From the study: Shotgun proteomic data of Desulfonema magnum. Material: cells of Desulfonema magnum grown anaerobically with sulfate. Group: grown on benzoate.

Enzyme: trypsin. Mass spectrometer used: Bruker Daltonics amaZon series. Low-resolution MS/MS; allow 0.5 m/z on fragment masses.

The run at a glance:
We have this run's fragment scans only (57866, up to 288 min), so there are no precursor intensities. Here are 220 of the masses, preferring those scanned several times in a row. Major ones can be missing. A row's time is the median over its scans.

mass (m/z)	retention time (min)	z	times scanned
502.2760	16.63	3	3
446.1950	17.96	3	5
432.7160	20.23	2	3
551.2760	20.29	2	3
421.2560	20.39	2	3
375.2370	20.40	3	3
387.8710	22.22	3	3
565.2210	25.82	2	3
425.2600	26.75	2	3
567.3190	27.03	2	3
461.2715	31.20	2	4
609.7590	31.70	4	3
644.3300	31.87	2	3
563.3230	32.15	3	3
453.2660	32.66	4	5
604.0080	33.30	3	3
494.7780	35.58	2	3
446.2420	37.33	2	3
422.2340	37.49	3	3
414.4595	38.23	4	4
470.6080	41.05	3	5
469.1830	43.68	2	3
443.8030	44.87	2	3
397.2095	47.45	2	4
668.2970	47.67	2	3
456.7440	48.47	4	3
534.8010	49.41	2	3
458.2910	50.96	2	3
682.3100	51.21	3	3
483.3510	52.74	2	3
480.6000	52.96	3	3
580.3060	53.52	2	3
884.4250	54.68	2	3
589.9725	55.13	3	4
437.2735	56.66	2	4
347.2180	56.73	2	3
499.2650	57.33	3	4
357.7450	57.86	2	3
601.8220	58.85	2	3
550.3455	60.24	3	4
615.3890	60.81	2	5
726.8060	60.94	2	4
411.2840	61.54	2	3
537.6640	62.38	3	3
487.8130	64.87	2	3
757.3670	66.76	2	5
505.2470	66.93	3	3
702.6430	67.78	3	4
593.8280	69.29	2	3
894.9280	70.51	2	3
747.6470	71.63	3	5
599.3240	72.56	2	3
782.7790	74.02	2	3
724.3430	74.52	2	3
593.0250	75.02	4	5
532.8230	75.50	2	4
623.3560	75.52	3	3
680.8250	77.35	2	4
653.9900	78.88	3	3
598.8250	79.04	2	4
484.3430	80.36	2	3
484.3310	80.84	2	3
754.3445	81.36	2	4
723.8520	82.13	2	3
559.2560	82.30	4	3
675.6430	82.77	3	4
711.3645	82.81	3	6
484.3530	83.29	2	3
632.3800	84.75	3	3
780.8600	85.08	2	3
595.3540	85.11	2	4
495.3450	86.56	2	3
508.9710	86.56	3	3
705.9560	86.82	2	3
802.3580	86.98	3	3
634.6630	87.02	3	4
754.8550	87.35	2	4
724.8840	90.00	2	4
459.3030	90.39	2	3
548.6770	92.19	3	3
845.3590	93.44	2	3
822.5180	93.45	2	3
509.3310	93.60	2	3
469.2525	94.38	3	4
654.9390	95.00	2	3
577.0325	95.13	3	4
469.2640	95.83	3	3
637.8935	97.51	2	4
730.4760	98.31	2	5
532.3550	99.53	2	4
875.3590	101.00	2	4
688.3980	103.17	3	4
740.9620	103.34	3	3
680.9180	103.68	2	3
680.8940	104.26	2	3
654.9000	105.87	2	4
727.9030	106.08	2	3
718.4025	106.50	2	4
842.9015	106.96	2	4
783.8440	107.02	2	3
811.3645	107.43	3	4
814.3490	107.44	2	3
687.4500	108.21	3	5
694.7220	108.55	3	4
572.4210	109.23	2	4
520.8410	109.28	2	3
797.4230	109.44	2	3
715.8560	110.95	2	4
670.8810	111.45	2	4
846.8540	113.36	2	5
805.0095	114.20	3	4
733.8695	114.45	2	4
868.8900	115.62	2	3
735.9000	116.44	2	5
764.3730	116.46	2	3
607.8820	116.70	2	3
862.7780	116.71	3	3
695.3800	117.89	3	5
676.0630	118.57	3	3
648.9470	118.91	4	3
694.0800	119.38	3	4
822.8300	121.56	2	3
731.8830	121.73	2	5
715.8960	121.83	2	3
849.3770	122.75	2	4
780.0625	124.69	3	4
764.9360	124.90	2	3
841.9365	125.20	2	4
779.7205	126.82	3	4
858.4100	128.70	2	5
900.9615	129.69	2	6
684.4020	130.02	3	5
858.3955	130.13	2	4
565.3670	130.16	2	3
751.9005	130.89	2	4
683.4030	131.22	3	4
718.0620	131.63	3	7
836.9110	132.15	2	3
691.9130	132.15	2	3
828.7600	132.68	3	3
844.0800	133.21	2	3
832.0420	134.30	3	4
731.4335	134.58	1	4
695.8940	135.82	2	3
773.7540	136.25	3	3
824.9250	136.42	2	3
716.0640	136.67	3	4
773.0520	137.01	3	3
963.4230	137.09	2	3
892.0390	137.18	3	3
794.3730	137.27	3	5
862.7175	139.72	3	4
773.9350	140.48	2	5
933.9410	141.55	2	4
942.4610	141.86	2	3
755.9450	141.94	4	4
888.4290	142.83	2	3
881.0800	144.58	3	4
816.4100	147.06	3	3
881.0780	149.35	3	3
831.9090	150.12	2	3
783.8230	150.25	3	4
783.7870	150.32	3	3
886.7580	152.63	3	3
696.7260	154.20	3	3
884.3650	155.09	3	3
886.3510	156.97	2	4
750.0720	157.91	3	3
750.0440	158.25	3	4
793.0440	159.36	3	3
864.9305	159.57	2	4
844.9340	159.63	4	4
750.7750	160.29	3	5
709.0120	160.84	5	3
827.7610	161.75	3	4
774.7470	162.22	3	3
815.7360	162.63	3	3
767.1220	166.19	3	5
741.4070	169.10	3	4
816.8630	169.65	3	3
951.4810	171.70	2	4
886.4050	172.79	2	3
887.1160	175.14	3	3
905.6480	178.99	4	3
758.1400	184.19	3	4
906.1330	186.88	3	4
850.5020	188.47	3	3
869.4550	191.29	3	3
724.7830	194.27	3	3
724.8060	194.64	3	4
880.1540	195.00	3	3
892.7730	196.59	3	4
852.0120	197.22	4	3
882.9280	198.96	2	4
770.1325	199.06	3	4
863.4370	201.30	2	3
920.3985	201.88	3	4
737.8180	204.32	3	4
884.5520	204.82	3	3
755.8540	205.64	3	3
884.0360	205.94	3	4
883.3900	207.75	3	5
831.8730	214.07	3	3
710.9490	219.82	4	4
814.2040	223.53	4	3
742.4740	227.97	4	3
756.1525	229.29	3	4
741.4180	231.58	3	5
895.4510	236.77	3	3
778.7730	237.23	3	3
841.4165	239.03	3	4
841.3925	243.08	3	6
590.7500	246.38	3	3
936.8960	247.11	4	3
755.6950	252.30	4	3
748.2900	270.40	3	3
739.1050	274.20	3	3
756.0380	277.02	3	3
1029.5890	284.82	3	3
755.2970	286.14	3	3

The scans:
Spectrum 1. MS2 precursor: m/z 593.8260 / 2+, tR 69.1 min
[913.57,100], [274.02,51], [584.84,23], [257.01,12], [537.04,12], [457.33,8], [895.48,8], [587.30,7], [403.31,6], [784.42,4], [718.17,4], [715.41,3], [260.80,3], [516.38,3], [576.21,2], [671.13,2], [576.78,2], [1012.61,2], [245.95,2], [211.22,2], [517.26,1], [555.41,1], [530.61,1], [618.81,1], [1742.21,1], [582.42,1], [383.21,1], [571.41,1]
Fragment matches: 403.31 y3 +EVR, 516.38 y4 +I, 587.30 y5 +A, 715.41 y6 +Q, 913.57 y8 +PT, 457.33 y8++, 537.04 y9++ +C(+57.02), 671.13 b6, 784.42 b7 +I, 1012.61 b9 +EV, 257.01 y2-NH3 or b2-NH3, 274.02 b2 or y2, 584.84 p-H2O++
Best candidate: IC(+57.02)PTQAIEVR
How sure: confident, 99%
From: Adenylylsulfate reductase, subunit beta (aprB, A0A975BTT8)

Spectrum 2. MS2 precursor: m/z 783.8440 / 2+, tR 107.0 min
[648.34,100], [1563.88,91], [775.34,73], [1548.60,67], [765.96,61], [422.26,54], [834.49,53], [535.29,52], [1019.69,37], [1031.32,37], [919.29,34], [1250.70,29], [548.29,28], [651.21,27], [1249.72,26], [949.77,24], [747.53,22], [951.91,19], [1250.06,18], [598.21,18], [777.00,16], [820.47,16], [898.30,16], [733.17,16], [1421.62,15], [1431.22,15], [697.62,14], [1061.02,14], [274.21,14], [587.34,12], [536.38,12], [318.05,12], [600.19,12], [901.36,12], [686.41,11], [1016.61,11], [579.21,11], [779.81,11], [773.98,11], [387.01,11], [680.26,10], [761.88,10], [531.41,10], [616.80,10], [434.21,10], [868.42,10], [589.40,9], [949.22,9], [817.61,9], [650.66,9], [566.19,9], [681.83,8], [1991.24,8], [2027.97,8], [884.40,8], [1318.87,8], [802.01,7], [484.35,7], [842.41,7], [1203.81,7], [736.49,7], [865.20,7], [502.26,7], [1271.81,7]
Fragment matches: 422.26 y3 +C(+57.02)DK, 535.29 y4 +L, 648.34 y5 +L, 747.53 y6 +V, 834.49 y7 +S, 1019.69 y9 +GQ, 1249.72 y11 +DD, 318.05 b2 +WM, 548.29 b4 +DD, 733.17 b6 +GQ, 820.47 b7 +S, 919.29 b8 +V, 817.61 y7-NH3, 587.34 b5-H2O, 901.36 b8-H2O, 775.34 p-H2O++, 536.38 y4 13C
Best candidate: WMDDGQSVLLC(+57.02)DK
How sure: confident, 99%
From: Adenylylsulfate reductase, subunit alpha (aprA, A0A975BU68)

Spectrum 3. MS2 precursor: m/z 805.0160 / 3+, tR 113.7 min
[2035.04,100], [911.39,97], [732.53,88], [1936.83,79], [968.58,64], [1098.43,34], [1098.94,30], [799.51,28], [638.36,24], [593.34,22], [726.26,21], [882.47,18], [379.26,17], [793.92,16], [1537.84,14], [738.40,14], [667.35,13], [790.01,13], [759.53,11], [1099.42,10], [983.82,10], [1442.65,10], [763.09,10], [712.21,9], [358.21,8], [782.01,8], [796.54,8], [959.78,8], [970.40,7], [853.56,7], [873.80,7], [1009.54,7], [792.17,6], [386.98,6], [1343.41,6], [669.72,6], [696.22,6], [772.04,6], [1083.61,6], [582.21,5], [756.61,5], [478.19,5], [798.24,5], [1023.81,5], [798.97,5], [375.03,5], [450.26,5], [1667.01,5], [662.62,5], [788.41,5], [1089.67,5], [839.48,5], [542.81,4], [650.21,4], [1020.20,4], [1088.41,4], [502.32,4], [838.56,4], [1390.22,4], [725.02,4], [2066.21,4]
Fragment matches: 738.40 y6, 853.56 y7 +D, 638.36 y11++, 696.22 y12++ +D, 1537.84 y13 +F, 1667.01 y14 +E, 882.47 y15++ +P, 911.39 y16++ +G, 968.58 y17++ +D, 2035.04 y18 +V, 732.53 y19+++ +C(+57.02), 379.26 b3 +FAC(+57.02), 478.19 b4 +V, 593.34 b5 +D, 650.21 b6 +G, 838.56 b15++, 1098.94 b19++, 772.04 b14-H2O++, 450.26 a4, 799.51 p-H2O+++
Best candidate: FAC(+57.02)VDGPEFDGHEVDYDELAK
How sure: confident, 99%
From: Oxidoreductase domain-containing protein (dnm_073740, A0A975BTD4)

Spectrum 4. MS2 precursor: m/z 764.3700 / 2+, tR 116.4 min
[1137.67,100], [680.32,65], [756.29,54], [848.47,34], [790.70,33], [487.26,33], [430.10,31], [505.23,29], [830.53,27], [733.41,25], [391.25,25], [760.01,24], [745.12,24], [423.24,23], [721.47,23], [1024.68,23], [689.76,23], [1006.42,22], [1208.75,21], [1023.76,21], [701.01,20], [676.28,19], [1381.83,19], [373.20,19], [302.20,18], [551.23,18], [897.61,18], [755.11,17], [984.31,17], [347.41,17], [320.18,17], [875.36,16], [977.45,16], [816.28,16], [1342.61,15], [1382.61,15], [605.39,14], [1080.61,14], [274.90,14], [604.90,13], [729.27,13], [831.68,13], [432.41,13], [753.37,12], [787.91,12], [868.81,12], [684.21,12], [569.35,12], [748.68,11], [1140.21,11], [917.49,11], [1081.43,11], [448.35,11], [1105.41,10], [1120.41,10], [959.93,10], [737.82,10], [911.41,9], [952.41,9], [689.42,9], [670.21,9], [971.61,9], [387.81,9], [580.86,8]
Fragment matches: 423.24 y3 +FEK, 551.23 y4 +Q, 680.32 y5 +E, 1023.76 y8 +PFV, 1080.61 y9 +G, 1137.67 y10 +G, 569.35 y10++, 1208.75 y11 +A, 604.90 y11++, 320.18 b3 +TAF, 391.25 b4 +A, 448.35 b5 +G, 505.23 b6 +G, 848.47 b9 +PFV, 977.45 b10 +E, 1105.41 b11 +Q, 1381.83 b13 +FE, 302.20 b3-H2O, 373.20 b4-H2O, 430.10 b5-H2O, 487.26 b6-H2O, 830.53 b9-H2O, 756.29 p-NH3++, 831.68 b9-H2O 13C, 1081.43 y9 13C
Best candidate: TAFAGGPFVEQFEK
How sure: confident, 99%
From: DegT/DnrJ/EryC1/StrS aminotransferase domain-containing protein (dnm_060660, A0A975BQX5)

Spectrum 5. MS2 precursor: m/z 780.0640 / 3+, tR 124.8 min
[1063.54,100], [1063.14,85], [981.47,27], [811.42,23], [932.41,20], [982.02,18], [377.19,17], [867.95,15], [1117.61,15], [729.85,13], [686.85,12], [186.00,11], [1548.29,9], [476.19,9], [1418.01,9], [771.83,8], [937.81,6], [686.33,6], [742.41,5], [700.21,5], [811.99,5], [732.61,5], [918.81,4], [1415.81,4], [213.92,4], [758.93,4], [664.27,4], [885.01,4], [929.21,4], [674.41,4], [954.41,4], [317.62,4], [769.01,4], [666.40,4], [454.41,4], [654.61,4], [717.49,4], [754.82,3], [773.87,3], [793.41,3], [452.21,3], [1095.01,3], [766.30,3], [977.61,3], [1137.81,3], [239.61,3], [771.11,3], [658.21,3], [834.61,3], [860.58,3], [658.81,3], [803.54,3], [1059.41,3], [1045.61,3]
Fragment matches: 454.41 y4, 686.85 y13++, 729.85 y14++ +S, 811.42 y15++ +Y, 867.95 y16++ +I, 932.41 y17++ +Q, 981.47 y18++ +V, 1063.14 y19++ +Y, 213.92 b2 +NV, 377.19 b3 +Y, 476.19 b4 +V, 717.49 b6 +QI, 186.00 a2
Best candidate: NVYVQIYSGLLETSTSEHAAR
How sure: confident, 99%
From: ATP synthase gamma chain (atpG, A0A975BWY2)

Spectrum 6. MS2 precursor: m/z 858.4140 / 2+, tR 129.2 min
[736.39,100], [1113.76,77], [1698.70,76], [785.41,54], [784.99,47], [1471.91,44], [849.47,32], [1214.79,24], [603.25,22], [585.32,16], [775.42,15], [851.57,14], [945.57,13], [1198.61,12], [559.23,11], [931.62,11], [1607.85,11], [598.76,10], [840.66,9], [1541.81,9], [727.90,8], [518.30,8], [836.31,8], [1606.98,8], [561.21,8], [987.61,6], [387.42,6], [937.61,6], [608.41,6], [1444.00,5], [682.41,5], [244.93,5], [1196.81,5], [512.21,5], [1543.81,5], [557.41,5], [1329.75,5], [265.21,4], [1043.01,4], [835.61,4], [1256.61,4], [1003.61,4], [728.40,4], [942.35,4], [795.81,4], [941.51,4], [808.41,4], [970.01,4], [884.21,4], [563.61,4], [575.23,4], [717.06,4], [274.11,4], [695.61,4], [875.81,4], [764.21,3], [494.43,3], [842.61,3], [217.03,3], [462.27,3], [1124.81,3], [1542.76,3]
Fragment matches: 274.11 y2 +VR, 387.42 y3 +I, 518.30 y4 +M, 775.42 y6 +QE, 945.57 y8 +GI, 1113.76 y10 +PA, 557.41 y10++, 1214.79 y11 +T, 1471.91 y13 +PC(+57.02), 736.39 y13++, 784.99 y14++ +P, 603.25 b5, 941.51 b9, 1198.61 b11 +QE, 1329.75 b12 +M, 1541.81 b14 +IV, 1196.81 y11-H2O, 598.76 y11-H2O++, 585.32 b5-H2O, 682.41 b6-H2O, 217.03 a2, 575.23 a5, 849.47 p-H2O++, 1542.76 b14 13C
Best candidate: FPPC(+57.02)TPAGIQEMIVR
How sure: confident, 99%
From: Bifunctional protein FolD (folD, A0A975GM66)

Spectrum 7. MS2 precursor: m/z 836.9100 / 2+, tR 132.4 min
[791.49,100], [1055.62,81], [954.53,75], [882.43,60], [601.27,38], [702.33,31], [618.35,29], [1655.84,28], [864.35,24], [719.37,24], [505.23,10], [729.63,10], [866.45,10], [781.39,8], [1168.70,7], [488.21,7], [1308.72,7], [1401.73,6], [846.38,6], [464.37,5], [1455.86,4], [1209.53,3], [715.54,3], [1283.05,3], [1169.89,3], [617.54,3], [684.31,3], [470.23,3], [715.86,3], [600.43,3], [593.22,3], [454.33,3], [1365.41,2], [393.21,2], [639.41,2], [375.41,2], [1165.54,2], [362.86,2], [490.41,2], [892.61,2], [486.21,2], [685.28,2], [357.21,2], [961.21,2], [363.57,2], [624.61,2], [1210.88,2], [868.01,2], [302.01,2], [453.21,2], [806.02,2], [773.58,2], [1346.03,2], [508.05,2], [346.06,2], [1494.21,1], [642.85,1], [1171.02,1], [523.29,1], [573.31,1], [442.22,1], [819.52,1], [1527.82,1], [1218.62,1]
Fragment matches: 464.37 y4, 791.49 y7 +PTE, 954.53 y8 +Y, 1055.62 y9 +T, 1168.70 y10 +I, 715.54 y12++ +FN, 505.23 b5, 618.35 b6 +I, 719.37 b7 +T, 882.43 b8 +Y, 1209.53 b11 +PTE, 1308.72 b12 +V, 1455.86 b13 +F, 488.21 b5-NH3, 600.43 b6-H2O, 601.27 b6-NH3, 702.33 b7-NH3, 864.35 b8-H2O, 1169.89 y10 13C
Best candidate: GADFNITYPTEVFAK
How sure: confident, 99%
From: Bacterial repeat domain-containing protein (dnm_093440, A0A975BXQ6)

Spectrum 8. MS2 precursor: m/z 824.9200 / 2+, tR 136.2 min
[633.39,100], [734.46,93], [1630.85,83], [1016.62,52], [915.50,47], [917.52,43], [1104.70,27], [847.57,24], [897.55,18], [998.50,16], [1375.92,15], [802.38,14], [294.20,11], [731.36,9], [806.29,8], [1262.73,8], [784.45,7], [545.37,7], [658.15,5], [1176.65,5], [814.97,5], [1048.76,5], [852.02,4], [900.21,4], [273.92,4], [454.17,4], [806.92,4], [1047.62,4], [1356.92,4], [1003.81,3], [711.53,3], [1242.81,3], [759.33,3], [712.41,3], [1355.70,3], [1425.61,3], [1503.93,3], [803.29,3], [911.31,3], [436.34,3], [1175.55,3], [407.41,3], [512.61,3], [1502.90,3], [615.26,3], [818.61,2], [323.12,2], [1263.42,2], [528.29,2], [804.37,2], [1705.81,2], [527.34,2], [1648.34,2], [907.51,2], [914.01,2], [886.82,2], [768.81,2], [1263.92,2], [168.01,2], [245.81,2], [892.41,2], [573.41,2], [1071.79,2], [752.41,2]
Fragment matches: 294.20 y2 +FK, 407.41 y3 +I, 633.39 y5 +PE, 734.46 y6 +T, 847.57 y7 +L, 1047.62 y9 +EA, 1104.70 y10 +G, 1175.55 y11 +A, 1262.73 y12 +S, 1375.92 y13 +I, 545.37 b5, 731.36 b7 +GE, 802.38 b8 +A, 915.50 b9 +L, 1016.62 b10 +T, 1355.70 b13 +PEI, 1502.90 b14 +F, 527.34 b5-H2O, 528.29 b5-NH3, 784.45 b8-H2O, 897.55 b9-H2O, 998.50 b10-H2O, 803.29 b8 13C, 1503.93 b14 13C
Best candidate: LC(+57.02)ISAGEALTPEIFK
How sure: confident, 99%
From: Benzoate-CoA ligase (bclA, A0A975BKL5)

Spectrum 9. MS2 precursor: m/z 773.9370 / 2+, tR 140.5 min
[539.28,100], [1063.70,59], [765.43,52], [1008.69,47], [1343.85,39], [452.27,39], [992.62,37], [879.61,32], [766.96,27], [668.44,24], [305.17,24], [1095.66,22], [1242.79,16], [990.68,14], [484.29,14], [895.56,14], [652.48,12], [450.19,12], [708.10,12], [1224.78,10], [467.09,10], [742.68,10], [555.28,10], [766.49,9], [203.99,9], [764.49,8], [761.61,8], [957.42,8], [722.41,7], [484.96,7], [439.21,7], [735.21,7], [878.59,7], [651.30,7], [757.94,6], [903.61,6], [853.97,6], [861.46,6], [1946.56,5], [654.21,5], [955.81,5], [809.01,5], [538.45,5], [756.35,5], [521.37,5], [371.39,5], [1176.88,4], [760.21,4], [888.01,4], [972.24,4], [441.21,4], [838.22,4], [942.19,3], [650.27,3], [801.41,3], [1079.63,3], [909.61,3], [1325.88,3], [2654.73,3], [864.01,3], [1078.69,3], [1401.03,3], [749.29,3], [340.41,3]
Fragment matches: 203.99 y2 +GK, 305.17 y3 +T, 452.27 y4 +F, 539.28 y5 +S, 652.48 y6 +L, 879.61 y8 +NL, 992.62 y9 +L, 1063.70 y10 +A, 1176.88 y11 +I, 371.39 b4, 484.29 b5 +I, 555.28 b6 +A, 668.44 b7 +L, 895.56 b9 +NL, 1008.69 b10 +L, 1095.66 b11 +S, 1242.79 b12 +F, 1343.85 b13 +T, 521.37 y5-H2O, 861.46 y8-H2O, 708.10 y13-H2O++, 467.09 b5-NH3, 538.45 b6-NH3, 650.27 b7-H2O, 651.30 b7-NH3, 764.49 b8-H2O, 878.59 b9-NH3, 990.68 b10-H2O, 1078.69 b11-NH3, 1224.78 b12-H2O, 1325.88 b13-H2O
Best candidate: GGQQIALNLLSFTGK
How sure: confident, 99%
From: alcohol dehydrogenase (had, A0A975GQ62)

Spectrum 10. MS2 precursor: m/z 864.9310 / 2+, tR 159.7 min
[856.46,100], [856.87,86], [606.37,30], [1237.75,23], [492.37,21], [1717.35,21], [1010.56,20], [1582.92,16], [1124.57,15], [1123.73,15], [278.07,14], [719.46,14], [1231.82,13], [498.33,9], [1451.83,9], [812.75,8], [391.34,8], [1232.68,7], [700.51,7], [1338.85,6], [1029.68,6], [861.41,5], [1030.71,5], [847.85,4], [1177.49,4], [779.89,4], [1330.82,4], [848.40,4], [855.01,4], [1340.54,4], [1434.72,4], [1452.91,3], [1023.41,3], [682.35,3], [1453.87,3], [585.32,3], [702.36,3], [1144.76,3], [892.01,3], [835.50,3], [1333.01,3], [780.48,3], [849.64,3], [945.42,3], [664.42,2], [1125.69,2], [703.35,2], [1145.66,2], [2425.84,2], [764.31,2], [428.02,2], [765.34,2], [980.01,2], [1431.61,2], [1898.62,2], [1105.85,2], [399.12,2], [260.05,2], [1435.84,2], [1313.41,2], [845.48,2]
Fragment matches: 278.07 y2 +MK, 391.34 y3 +L, 492.37 y4 +T, 606.37 y5 +N, 719.46 y6 +L, 1029.68 y8 +YF, 1144.76 y9 +D, 1231.82 y10 +S, 1330.82 y11 +V, 779.89 y13++ +EV, 399.12 b4, 498.33 b5 +V, 585.32 b6 +S, 700.51 b7 +D, 1010.56 b9 +YF, 1123.73 b10 +L, 1237.75 b11 +N, 1338.85 b12 +T, 1451.83 b13 +L, 1582.92 b14 +M, 702.36 y6-NH3, 682.35 b7-H2O, 845.48 b8-H2O, 1105.85 b10-H2O, 1434.72 b13-NH3, 835.50 a8, 856.87 p-NH3++, 1030.71 y8 13C, 1145.66 y9 13C, 1232.68 y10 13C, 1435.84 b13-NH3 13C, 1452.91 b13 13C
Best candidate: AVEVVSDYFLNTLMK
How sure: confident, 99%
From: Enoyl-CoA hydratase/isomerase (dnm_055580, A0A975GQ43)

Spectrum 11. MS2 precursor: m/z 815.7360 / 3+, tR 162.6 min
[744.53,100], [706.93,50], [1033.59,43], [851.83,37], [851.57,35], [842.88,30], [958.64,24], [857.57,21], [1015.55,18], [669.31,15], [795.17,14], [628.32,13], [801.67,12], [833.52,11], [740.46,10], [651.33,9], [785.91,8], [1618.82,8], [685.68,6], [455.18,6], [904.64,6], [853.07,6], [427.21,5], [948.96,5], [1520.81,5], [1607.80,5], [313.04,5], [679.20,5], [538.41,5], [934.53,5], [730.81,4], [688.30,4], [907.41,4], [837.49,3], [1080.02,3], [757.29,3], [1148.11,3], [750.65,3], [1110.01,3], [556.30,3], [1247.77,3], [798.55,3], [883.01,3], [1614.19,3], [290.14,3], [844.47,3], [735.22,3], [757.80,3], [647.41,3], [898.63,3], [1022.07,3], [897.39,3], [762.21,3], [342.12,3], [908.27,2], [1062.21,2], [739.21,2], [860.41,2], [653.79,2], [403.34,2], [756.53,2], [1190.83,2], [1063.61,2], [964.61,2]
Fragment matches: 290.14 y2 +DR, 403.34 y3 +L, 647.41 y5 +MI, 857.57 y7 +IP, 958.64 y8 +T, 706.93 y12++, 756.53 y13++ +V, 934.53 b8, 1033.59 b9 +V, 795.17 b14++, 851.83 b15++ +I, 1022.07 b18++ +PMI, 1015.55 b9-H2O, 785.91 b14-H2O++, 744.53 y6 or b13++, 842.88 b15-H2O++ or b15-NH3++
Best candidate: EYIDKGDLVPDEITIPMILDR
How sure: confident, 99%
From: Adenylate kinase (adk, A0A975BKU8)

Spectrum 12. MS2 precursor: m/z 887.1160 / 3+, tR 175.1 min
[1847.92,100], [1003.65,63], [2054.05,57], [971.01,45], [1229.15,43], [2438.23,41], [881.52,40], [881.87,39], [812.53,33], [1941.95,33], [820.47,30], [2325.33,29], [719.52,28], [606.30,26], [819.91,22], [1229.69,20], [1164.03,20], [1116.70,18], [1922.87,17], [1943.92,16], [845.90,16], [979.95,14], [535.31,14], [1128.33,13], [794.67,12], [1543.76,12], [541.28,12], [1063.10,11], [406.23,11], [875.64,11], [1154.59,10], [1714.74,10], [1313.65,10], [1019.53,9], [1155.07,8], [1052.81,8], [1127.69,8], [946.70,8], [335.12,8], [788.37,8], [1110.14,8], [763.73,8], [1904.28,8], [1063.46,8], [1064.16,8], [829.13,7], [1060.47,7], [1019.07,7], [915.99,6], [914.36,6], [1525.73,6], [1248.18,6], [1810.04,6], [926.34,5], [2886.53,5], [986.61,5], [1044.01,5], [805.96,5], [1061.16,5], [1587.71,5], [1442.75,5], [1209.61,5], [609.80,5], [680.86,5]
Fragment matches: 335.12 y3 +MGK, 406.23 y4 +A, 535.31 y5 +E, 606.30 y6 +A, 719.52 y7 +I, 946.70 y9 +NI, 1003.65 y10 +G, 1116.70 y11 +I, 609.80 y12++ +T, 788.37 y15++ +NDE, 845.90 y16++ +N, 1847.92 y18 +SA, 1060.47 y21++ +GTI, 541.28 b5, 812.53 b8 +GTI, 1313.65 b13, 1442.75 b14 +E, 1543.76 b15 +T, 829.13 b16++ +I, 914.36 b18++ +GN, 971.01 b19++ +I, 2054.05 b20 +I, 1063.10 b21++ +A, 1127.69 b22++ +E, 2325.33 b23 +A, 986.61 y10-NH3, 1943.92 y19-NH3, 794.67 b8-H2O, 1525.73 b15-H2O, 763.73 b15-H2O++, 819.91 b16-H2O++, 1810.04 b18-H2O, 1922.87 b19-H2O, 2438.23 b24-H2O, 1248.18 b25-H2O++
Best candidate: EIAQVGTISANNDETIGNIIAEAMGK
How sure: confident, 99%
From: Chaperonin GroEL (groL, A0A975BVW0)

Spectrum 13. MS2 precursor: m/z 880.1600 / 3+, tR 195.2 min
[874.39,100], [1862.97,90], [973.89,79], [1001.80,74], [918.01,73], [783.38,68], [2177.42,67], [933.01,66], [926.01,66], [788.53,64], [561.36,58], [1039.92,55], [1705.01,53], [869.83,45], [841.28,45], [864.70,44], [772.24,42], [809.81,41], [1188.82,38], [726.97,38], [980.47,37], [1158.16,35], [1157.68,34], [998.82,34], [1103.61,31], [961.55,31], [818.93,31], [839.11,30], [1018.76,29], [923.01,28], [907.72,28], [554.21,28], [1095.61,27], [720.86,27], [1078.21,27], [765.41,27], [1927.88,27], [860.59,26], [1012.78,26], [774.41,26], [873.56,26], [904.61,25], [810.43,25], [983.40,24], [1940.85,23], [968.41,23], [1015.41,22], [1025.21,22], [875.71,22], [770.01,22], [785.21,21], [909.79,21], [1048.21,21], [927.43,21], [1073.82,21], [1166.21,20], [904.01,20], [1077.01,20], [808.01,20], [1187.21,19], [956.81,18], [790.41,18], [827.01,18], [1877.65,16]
Fragment matches: 788.53 y7, 1073.82 y10 +ATI, 983.40 y19++, 1039.92 y20++ +L, 2177.42 y21 +V, 1158.16 y22++ +H, 772.24 y22+++, 561.36 b5, 961.55 b9, 818.93 b16++, 869.83 b17++ +T, 926.01 b18++ +I, 1048.21 b20++ +PF, 808.01 b23+++ +NVL, 909.79 y18-H2O++, 873.56 b8-NH3, 860.59 b17-H2O++, 783.38 y15++ or b15++, 809.81 y23+++ or b16-H2O++, 874.39 p-H2O+++
Best candidate: NPLHVLESAILGAHIATIPFNVLAK
How sure: confident, 99%
From: Probable transaldolase (tal, A0A975BLU4)

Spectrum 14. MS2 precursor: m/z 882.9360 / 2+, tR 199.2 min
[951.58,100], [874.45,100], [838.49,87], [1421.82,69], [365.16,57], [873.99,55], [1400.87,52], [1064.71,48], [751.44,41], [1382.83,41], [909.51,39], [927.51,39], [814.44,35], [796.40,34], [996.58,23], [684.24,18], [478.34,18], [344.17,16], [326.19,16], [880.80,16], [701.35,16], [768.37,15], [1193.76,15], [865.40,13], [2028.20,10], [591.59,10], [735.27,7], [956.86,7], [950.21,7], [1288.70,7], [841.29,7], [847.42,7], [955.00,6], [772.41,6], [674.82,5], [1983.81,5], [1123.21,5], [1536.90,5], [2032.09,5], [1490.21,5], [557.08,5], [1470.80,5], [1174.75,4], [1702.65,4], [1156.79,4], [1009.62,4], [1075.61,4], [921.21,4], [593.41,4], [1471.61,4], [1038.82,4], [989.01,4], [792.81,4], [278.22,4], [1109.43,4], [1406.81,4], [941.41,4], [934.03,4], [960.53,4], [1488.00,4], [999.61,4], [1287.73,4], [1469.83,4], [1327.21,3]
Fragment matches: 278.22 y2 +MK, 365.16 y3 +S, 478.34 y4 +L, 591.59 y5 +L, 751.44 y6 +C(+57.02), 838.49 y7 +S, 951.58 y8 +I, 1064.71 y9 +I, 1193.76 y10 +E, 1421.82 y12 +PM, 768.37 y13++ +N, 847.42 y15++ +GT, 344.17 b4, 701.35 b7 +PME, 814.44 b8 +I, 927.51 b9 +I, 1174.75 b11 +SC(+57.02), 1287.73 b12 +L, 1400.87 b13 +L, 326.19 b4-H2O, 684.24 b7-NH3, 796.40 b8-H2O, 909.51 b9-H2O, 996.58 b10-H2O, 1382.83 b13-H2O, 1469.83 b14-H2O, 1470.80 b14-NH3, 873.99 p-H2O++, 1471.61 b14-NH3 13C
Best candidate: AGTNPMEIISC(+57.02)LLSMK
How sure: confident, 99%
From: 4-hydroxybenzoyl-CoA reductase, alpha subunit (hcrA, A0A975BW57)

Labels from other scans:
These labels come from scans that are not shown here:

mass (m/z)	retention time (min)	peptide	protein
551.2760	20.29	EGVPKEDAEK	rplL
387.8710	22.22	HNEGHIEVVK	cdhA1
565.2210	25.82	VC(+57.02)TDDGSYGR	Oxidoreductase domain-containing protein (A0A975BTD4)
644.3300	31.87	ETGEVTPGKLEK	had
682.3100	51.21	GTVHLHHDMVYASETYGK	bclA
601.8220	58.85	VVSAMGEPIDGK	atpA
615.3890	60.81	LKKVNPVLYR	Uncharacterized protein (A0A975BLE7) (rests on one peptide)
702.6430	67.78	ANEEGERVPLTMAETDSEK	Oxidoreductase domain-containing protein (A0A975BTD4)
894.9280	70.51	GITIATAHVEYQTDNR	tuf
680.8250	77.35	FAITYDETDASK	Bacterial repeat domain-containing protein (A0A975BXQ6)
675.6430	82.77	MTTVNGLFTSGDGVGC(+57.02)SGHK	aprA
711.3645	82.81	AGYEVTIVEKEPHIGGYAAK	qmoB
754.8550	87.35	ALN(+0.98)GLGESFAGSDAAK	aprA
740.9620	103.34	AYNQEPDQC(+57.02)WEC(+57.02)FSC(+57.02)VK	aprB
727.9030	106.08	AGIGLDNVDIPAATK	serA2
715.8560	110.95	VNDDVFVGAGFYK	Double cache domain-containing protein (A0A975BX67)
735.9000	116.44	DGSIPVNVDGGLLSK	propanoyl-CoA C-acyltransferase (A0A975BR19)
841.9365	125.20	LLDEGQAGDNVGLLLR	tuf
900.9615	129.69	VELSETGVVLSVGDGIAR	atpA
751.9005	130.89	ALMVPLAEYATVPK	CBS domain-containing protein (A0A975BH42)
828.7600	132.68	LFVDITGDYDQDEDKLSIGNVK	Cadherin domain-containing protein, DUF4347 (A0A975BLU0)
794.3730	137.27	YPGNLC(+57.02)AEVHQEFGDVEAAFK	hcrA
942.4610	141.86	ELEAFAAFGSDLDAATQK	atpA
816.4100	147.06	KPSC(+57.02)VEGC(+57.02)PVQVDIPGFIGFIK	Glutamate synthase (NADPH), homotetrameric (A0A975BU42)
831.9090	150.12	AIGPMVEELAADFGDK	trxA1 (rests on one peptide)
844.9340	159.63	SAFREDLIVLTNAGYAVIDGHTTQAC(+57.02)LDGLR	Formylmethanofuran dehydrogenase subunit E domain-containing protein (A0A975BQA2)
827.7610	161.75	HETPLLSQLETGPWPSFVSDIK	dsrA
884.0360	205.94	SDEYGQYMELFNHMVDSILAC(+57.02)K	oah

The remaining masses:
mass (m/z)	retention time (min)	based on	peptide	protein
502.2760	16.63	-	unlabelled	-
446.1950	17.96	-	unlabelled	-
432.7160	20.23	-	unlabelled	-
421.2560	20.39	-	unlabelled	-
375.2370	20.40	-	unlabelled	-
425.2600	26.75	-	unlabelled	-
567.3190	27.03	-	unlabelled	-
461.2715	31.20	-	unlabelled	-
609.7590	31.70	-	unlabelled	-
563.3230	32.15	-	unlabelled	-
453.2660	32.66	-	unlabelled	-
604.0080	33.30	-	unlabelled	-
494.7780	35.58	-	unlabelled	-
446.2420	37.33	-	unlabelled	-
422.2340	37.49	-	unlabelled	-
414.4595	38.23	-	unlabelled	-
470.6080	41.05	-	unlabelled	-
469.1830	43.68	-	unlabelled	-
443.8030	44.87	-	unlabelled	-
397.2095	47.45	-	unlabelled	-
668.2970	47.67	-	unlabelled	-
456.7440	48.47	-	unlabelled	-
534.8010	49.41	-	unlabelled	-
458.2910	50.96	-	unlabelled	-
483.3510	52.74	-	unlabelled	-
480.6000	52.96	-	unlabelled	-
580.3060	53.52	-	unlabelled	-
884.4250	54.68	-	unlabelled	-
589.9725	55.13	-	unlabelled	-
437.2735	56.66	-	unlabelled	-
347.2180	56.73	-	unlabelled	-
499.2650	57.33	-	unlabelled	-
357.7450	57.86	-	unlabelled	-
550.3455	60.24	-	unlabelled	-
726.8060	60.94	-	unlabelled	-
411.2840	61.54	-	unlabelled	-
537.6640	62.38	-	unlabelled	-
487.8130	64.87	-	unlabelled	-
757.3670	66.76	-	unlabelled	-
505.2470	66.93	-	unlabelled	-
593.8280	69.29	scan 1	IC(+57.02)PTQAIEVR	aprB
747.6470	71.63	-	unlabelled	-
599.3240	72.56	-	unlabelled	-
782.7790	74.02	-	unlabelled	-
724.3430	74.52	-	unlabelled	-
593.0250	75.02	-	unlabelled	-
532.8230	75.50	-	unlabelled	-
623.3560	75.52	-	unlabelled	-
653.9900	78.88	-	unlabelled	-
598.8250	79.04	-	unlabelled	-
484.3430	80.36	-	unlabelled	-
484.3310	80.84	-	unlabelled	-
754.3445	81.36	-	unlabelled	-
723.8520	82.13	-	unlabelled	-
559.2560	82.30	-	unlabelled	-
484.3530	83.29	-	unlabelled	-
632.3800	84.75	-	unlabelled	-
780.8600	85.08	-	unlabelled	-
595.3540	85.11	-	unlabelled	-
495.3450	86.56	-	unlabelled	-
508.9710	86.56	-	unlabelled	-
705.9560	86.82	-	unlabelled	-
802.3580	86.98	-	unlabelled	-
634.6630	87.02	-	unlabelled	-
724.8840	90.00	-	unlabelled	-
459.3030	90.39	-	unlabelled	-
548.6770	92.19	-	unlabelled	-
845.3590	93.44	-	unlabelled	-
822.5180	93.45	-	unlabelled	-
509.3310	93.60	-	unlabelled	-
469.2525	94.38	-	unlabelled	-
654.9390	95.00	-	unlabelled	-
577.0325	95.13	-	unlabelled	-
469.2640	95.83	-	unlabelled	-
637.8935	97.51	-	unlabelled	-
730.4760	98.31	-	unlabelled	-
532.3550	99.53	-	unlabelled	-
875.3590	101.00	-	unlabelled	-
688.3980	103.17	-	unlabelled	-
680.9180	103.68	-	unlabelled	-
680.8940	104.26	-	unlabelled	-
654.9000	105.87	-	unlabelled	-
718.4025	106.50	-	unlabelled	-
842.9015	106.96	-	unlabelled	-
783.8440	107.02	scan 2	WMDDGQSVLLC(+57.02)DK	aprA
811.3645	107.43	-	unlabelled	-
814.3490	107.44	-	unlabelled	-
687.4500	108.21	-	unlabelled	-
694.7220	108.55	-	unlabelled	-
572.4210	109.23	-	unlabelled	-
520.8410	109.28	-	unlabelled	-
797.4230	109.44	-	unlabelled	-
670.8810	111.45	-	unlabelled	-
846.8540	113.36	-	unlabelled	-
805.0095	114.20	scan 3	FAC(+57.02)VDGPEFDGHEVDYDELAK	Oxidoreductase domain-containing protein (A0A975BTD4)
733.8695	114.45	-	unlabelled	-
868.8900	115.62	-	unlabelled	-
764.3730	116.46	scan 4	TAFAGGPFVEQFEK	DegT/DnrJ/EryC1/StrS aminotransferase domain-containing protein (A0A975BQX5)
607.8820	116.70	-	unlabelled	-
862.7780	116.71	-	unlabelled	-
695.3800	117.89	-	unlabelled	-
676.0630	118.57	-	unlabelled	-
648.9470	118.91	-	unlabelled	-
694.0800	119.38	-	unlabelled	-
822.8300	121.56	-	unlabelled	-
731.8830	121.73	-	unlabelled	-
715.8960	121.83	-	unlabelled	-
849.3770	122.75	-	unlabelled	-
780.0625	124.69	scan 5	NVYVQIYSGLLETSTSEHAAR	atpG
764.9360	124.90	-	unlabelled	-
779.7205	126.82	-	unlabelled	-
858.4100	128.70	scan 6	FPPC(+57.02)TPAGIQEMIVR	folD
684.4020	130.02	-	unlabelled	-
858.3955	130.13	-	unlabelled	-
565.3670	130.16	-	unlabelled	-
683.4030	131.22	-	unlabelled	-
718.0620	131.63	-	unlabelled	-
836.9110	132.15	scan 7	GADFNITYPTEVFAK	Bacterial repeat domain-containing protein (A0A975BXQ6)
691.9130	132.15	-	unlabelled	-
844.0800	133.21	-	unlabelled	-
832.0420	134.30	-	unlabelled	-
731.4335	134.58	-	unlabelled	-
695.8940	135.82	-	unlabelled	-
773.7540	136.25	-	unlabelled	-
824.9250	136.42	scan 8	LC(+57.02)ISAGEALTPEIFK	bclA
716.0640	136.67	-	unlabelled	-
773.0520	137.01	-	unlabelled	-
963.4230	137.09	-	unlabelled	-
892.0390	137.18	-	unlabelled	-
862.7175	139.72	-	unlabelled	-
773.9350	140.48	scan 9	GGQQIALNLLSFTGK	had
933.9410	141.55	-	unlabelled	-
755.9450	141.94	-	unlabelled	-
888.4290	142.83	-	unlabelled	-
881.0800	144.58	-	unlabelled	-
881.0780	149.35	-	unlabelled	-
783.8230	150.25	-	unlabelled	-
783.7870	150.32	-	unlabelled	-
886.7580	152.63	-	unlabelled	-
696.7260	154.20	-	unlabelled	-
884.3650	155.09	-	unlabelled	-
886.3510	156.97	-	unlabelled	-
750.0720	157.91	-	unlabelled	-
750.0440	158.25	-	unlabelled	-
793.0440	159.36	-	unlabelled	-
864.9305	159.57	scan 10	AVEVVSDYFLNTLMK	Enoyl-CoA hydratase/isomerase (A0A975GQ43)
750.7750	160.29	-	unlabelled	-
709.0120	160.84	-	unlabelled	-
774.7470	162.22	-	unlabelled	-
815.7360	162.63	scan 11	EYIDKGDLVPDEITIPMILDR	adk
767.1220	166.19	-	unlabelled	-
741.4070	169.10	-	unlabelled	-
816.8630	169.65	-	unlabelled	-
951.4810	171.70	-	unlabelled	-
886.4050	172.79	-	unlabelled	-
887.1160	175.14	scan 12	EIAQVGTISANNDETIGNIIAEAMGK	groL
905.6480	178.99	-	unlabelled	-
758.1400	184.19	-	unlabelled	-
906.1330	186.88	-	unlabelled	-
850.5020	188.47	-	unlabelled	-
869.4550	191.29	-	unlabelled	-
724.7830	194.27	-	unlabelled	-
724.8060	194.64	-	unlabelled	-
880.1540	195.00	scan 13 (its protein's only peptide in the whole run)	NPLHVLESAILGAHIATIPFNVLAK	tal (rests on one peptide)
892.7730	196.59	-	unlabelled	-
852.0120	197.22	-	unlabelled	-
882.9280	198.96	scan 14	AGTNPMEIISC(+57.02)LLSMK	hcrA
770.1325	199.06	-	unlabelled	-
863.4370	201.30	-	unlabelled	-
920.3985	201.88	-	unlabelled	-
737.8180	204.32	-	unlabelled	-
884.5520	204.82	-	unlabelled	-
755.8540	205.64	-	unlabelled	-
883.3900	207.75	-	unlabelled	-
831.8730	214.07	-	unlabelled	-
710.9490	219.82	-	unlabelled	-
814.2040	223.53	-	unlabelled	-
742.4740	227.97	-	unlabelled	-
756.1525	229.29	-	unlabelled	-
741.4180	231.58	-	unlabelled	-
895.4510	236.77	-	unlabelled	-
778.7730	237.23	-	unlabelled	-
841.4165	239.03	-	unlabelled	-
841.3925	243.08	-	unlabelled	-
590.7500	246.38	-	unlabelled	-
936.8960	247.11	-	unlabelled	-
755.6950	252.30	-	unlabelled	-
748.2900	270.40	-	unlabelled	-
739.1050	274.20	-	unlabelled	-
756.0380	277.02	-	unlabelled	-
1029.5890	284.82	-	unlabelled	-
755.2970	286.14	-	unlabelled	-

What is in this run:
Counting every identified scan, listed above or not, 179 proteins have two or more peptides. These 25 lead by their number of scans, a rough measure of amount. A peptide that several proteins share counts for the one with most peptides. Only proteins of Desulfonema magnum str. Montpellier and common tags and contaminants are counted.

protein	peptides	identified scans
Adenylate kinase (adk, A0A975BKU8)	5	95
Adenylylsulfate reductase, subunit alpha (aprA, A0A975BU68)	19	91
Benzoate-CoA ligase (bclA, A0A975BKL5)	13	47
Chaperonin GroEL (groL, A0A975BVW0)	20	38
Adenylylsulfate reductase, subunit beta (aprB, A0A975BTT8)	8	35
Elongation factor Tu (tuf, A0A975BGK9)	13	32
Sulfite reductase, dissimilatory-type, subunit alpha (dsrA, A0A975GRQ8)	13	30
sulfate adenylyltransferase (sat, A0A975BU56)	14	29
ATP synthase subunit alpha (atpA, A0A975BXY0)	13	27
Quinone interacting membrane bound oxidoreductase, subunit B (qmoB, A0A975BTP3)	16	26
6-oxocyclohex-1-ene-1-carbonyl-CoA hydratase (oah, A0A975BRH0)	7	24
ATP synthase subunit beta (atpD, A0A975BXK7)	12	23
Bacterial repeat domain-containing protein (dnm_093440, A0A975BXQ6)	6	23
Double cache domain-containing protein (dnm_090360, A0A975BX67)	6	23
Cadherin domain-containing protein, DUF4347 (dnm_038860, A0A975BLU0)	11	21
Bifunctional protein FolD (folD, A0A975GM66)	7	21
Pterin-binding domain-containing protein (dnm_013350, A0A975BHW6)	7	21
Carbon monoxide dehydrogenase (cdhA1, A0A975BHE3)	10	20
Oxidoreductase domain-containing protein (dnm_073740, A0A975BTD4)	11	19
Sulfite reductase, dissimilatory-type, subunit beta (dsrB, A0A975GSN7)	9	19
4-hydroxybenzoyl-CoA reductase, alpha subunit (hcrA, A0A975BW57)	9	18
Formate-tetrahydrofolate ligase (fhs, A0A975BTN9)	11	16
enoyl-CoA hydratase (dnm_055620, A0A975BPW0)	10	15
Electron transfer flavoprotein (dnm_006980, A0A975BGC6)	7	15
CO-methylating acetyl-CoA synthase (cdhC, A0A975BGZ4)	9	13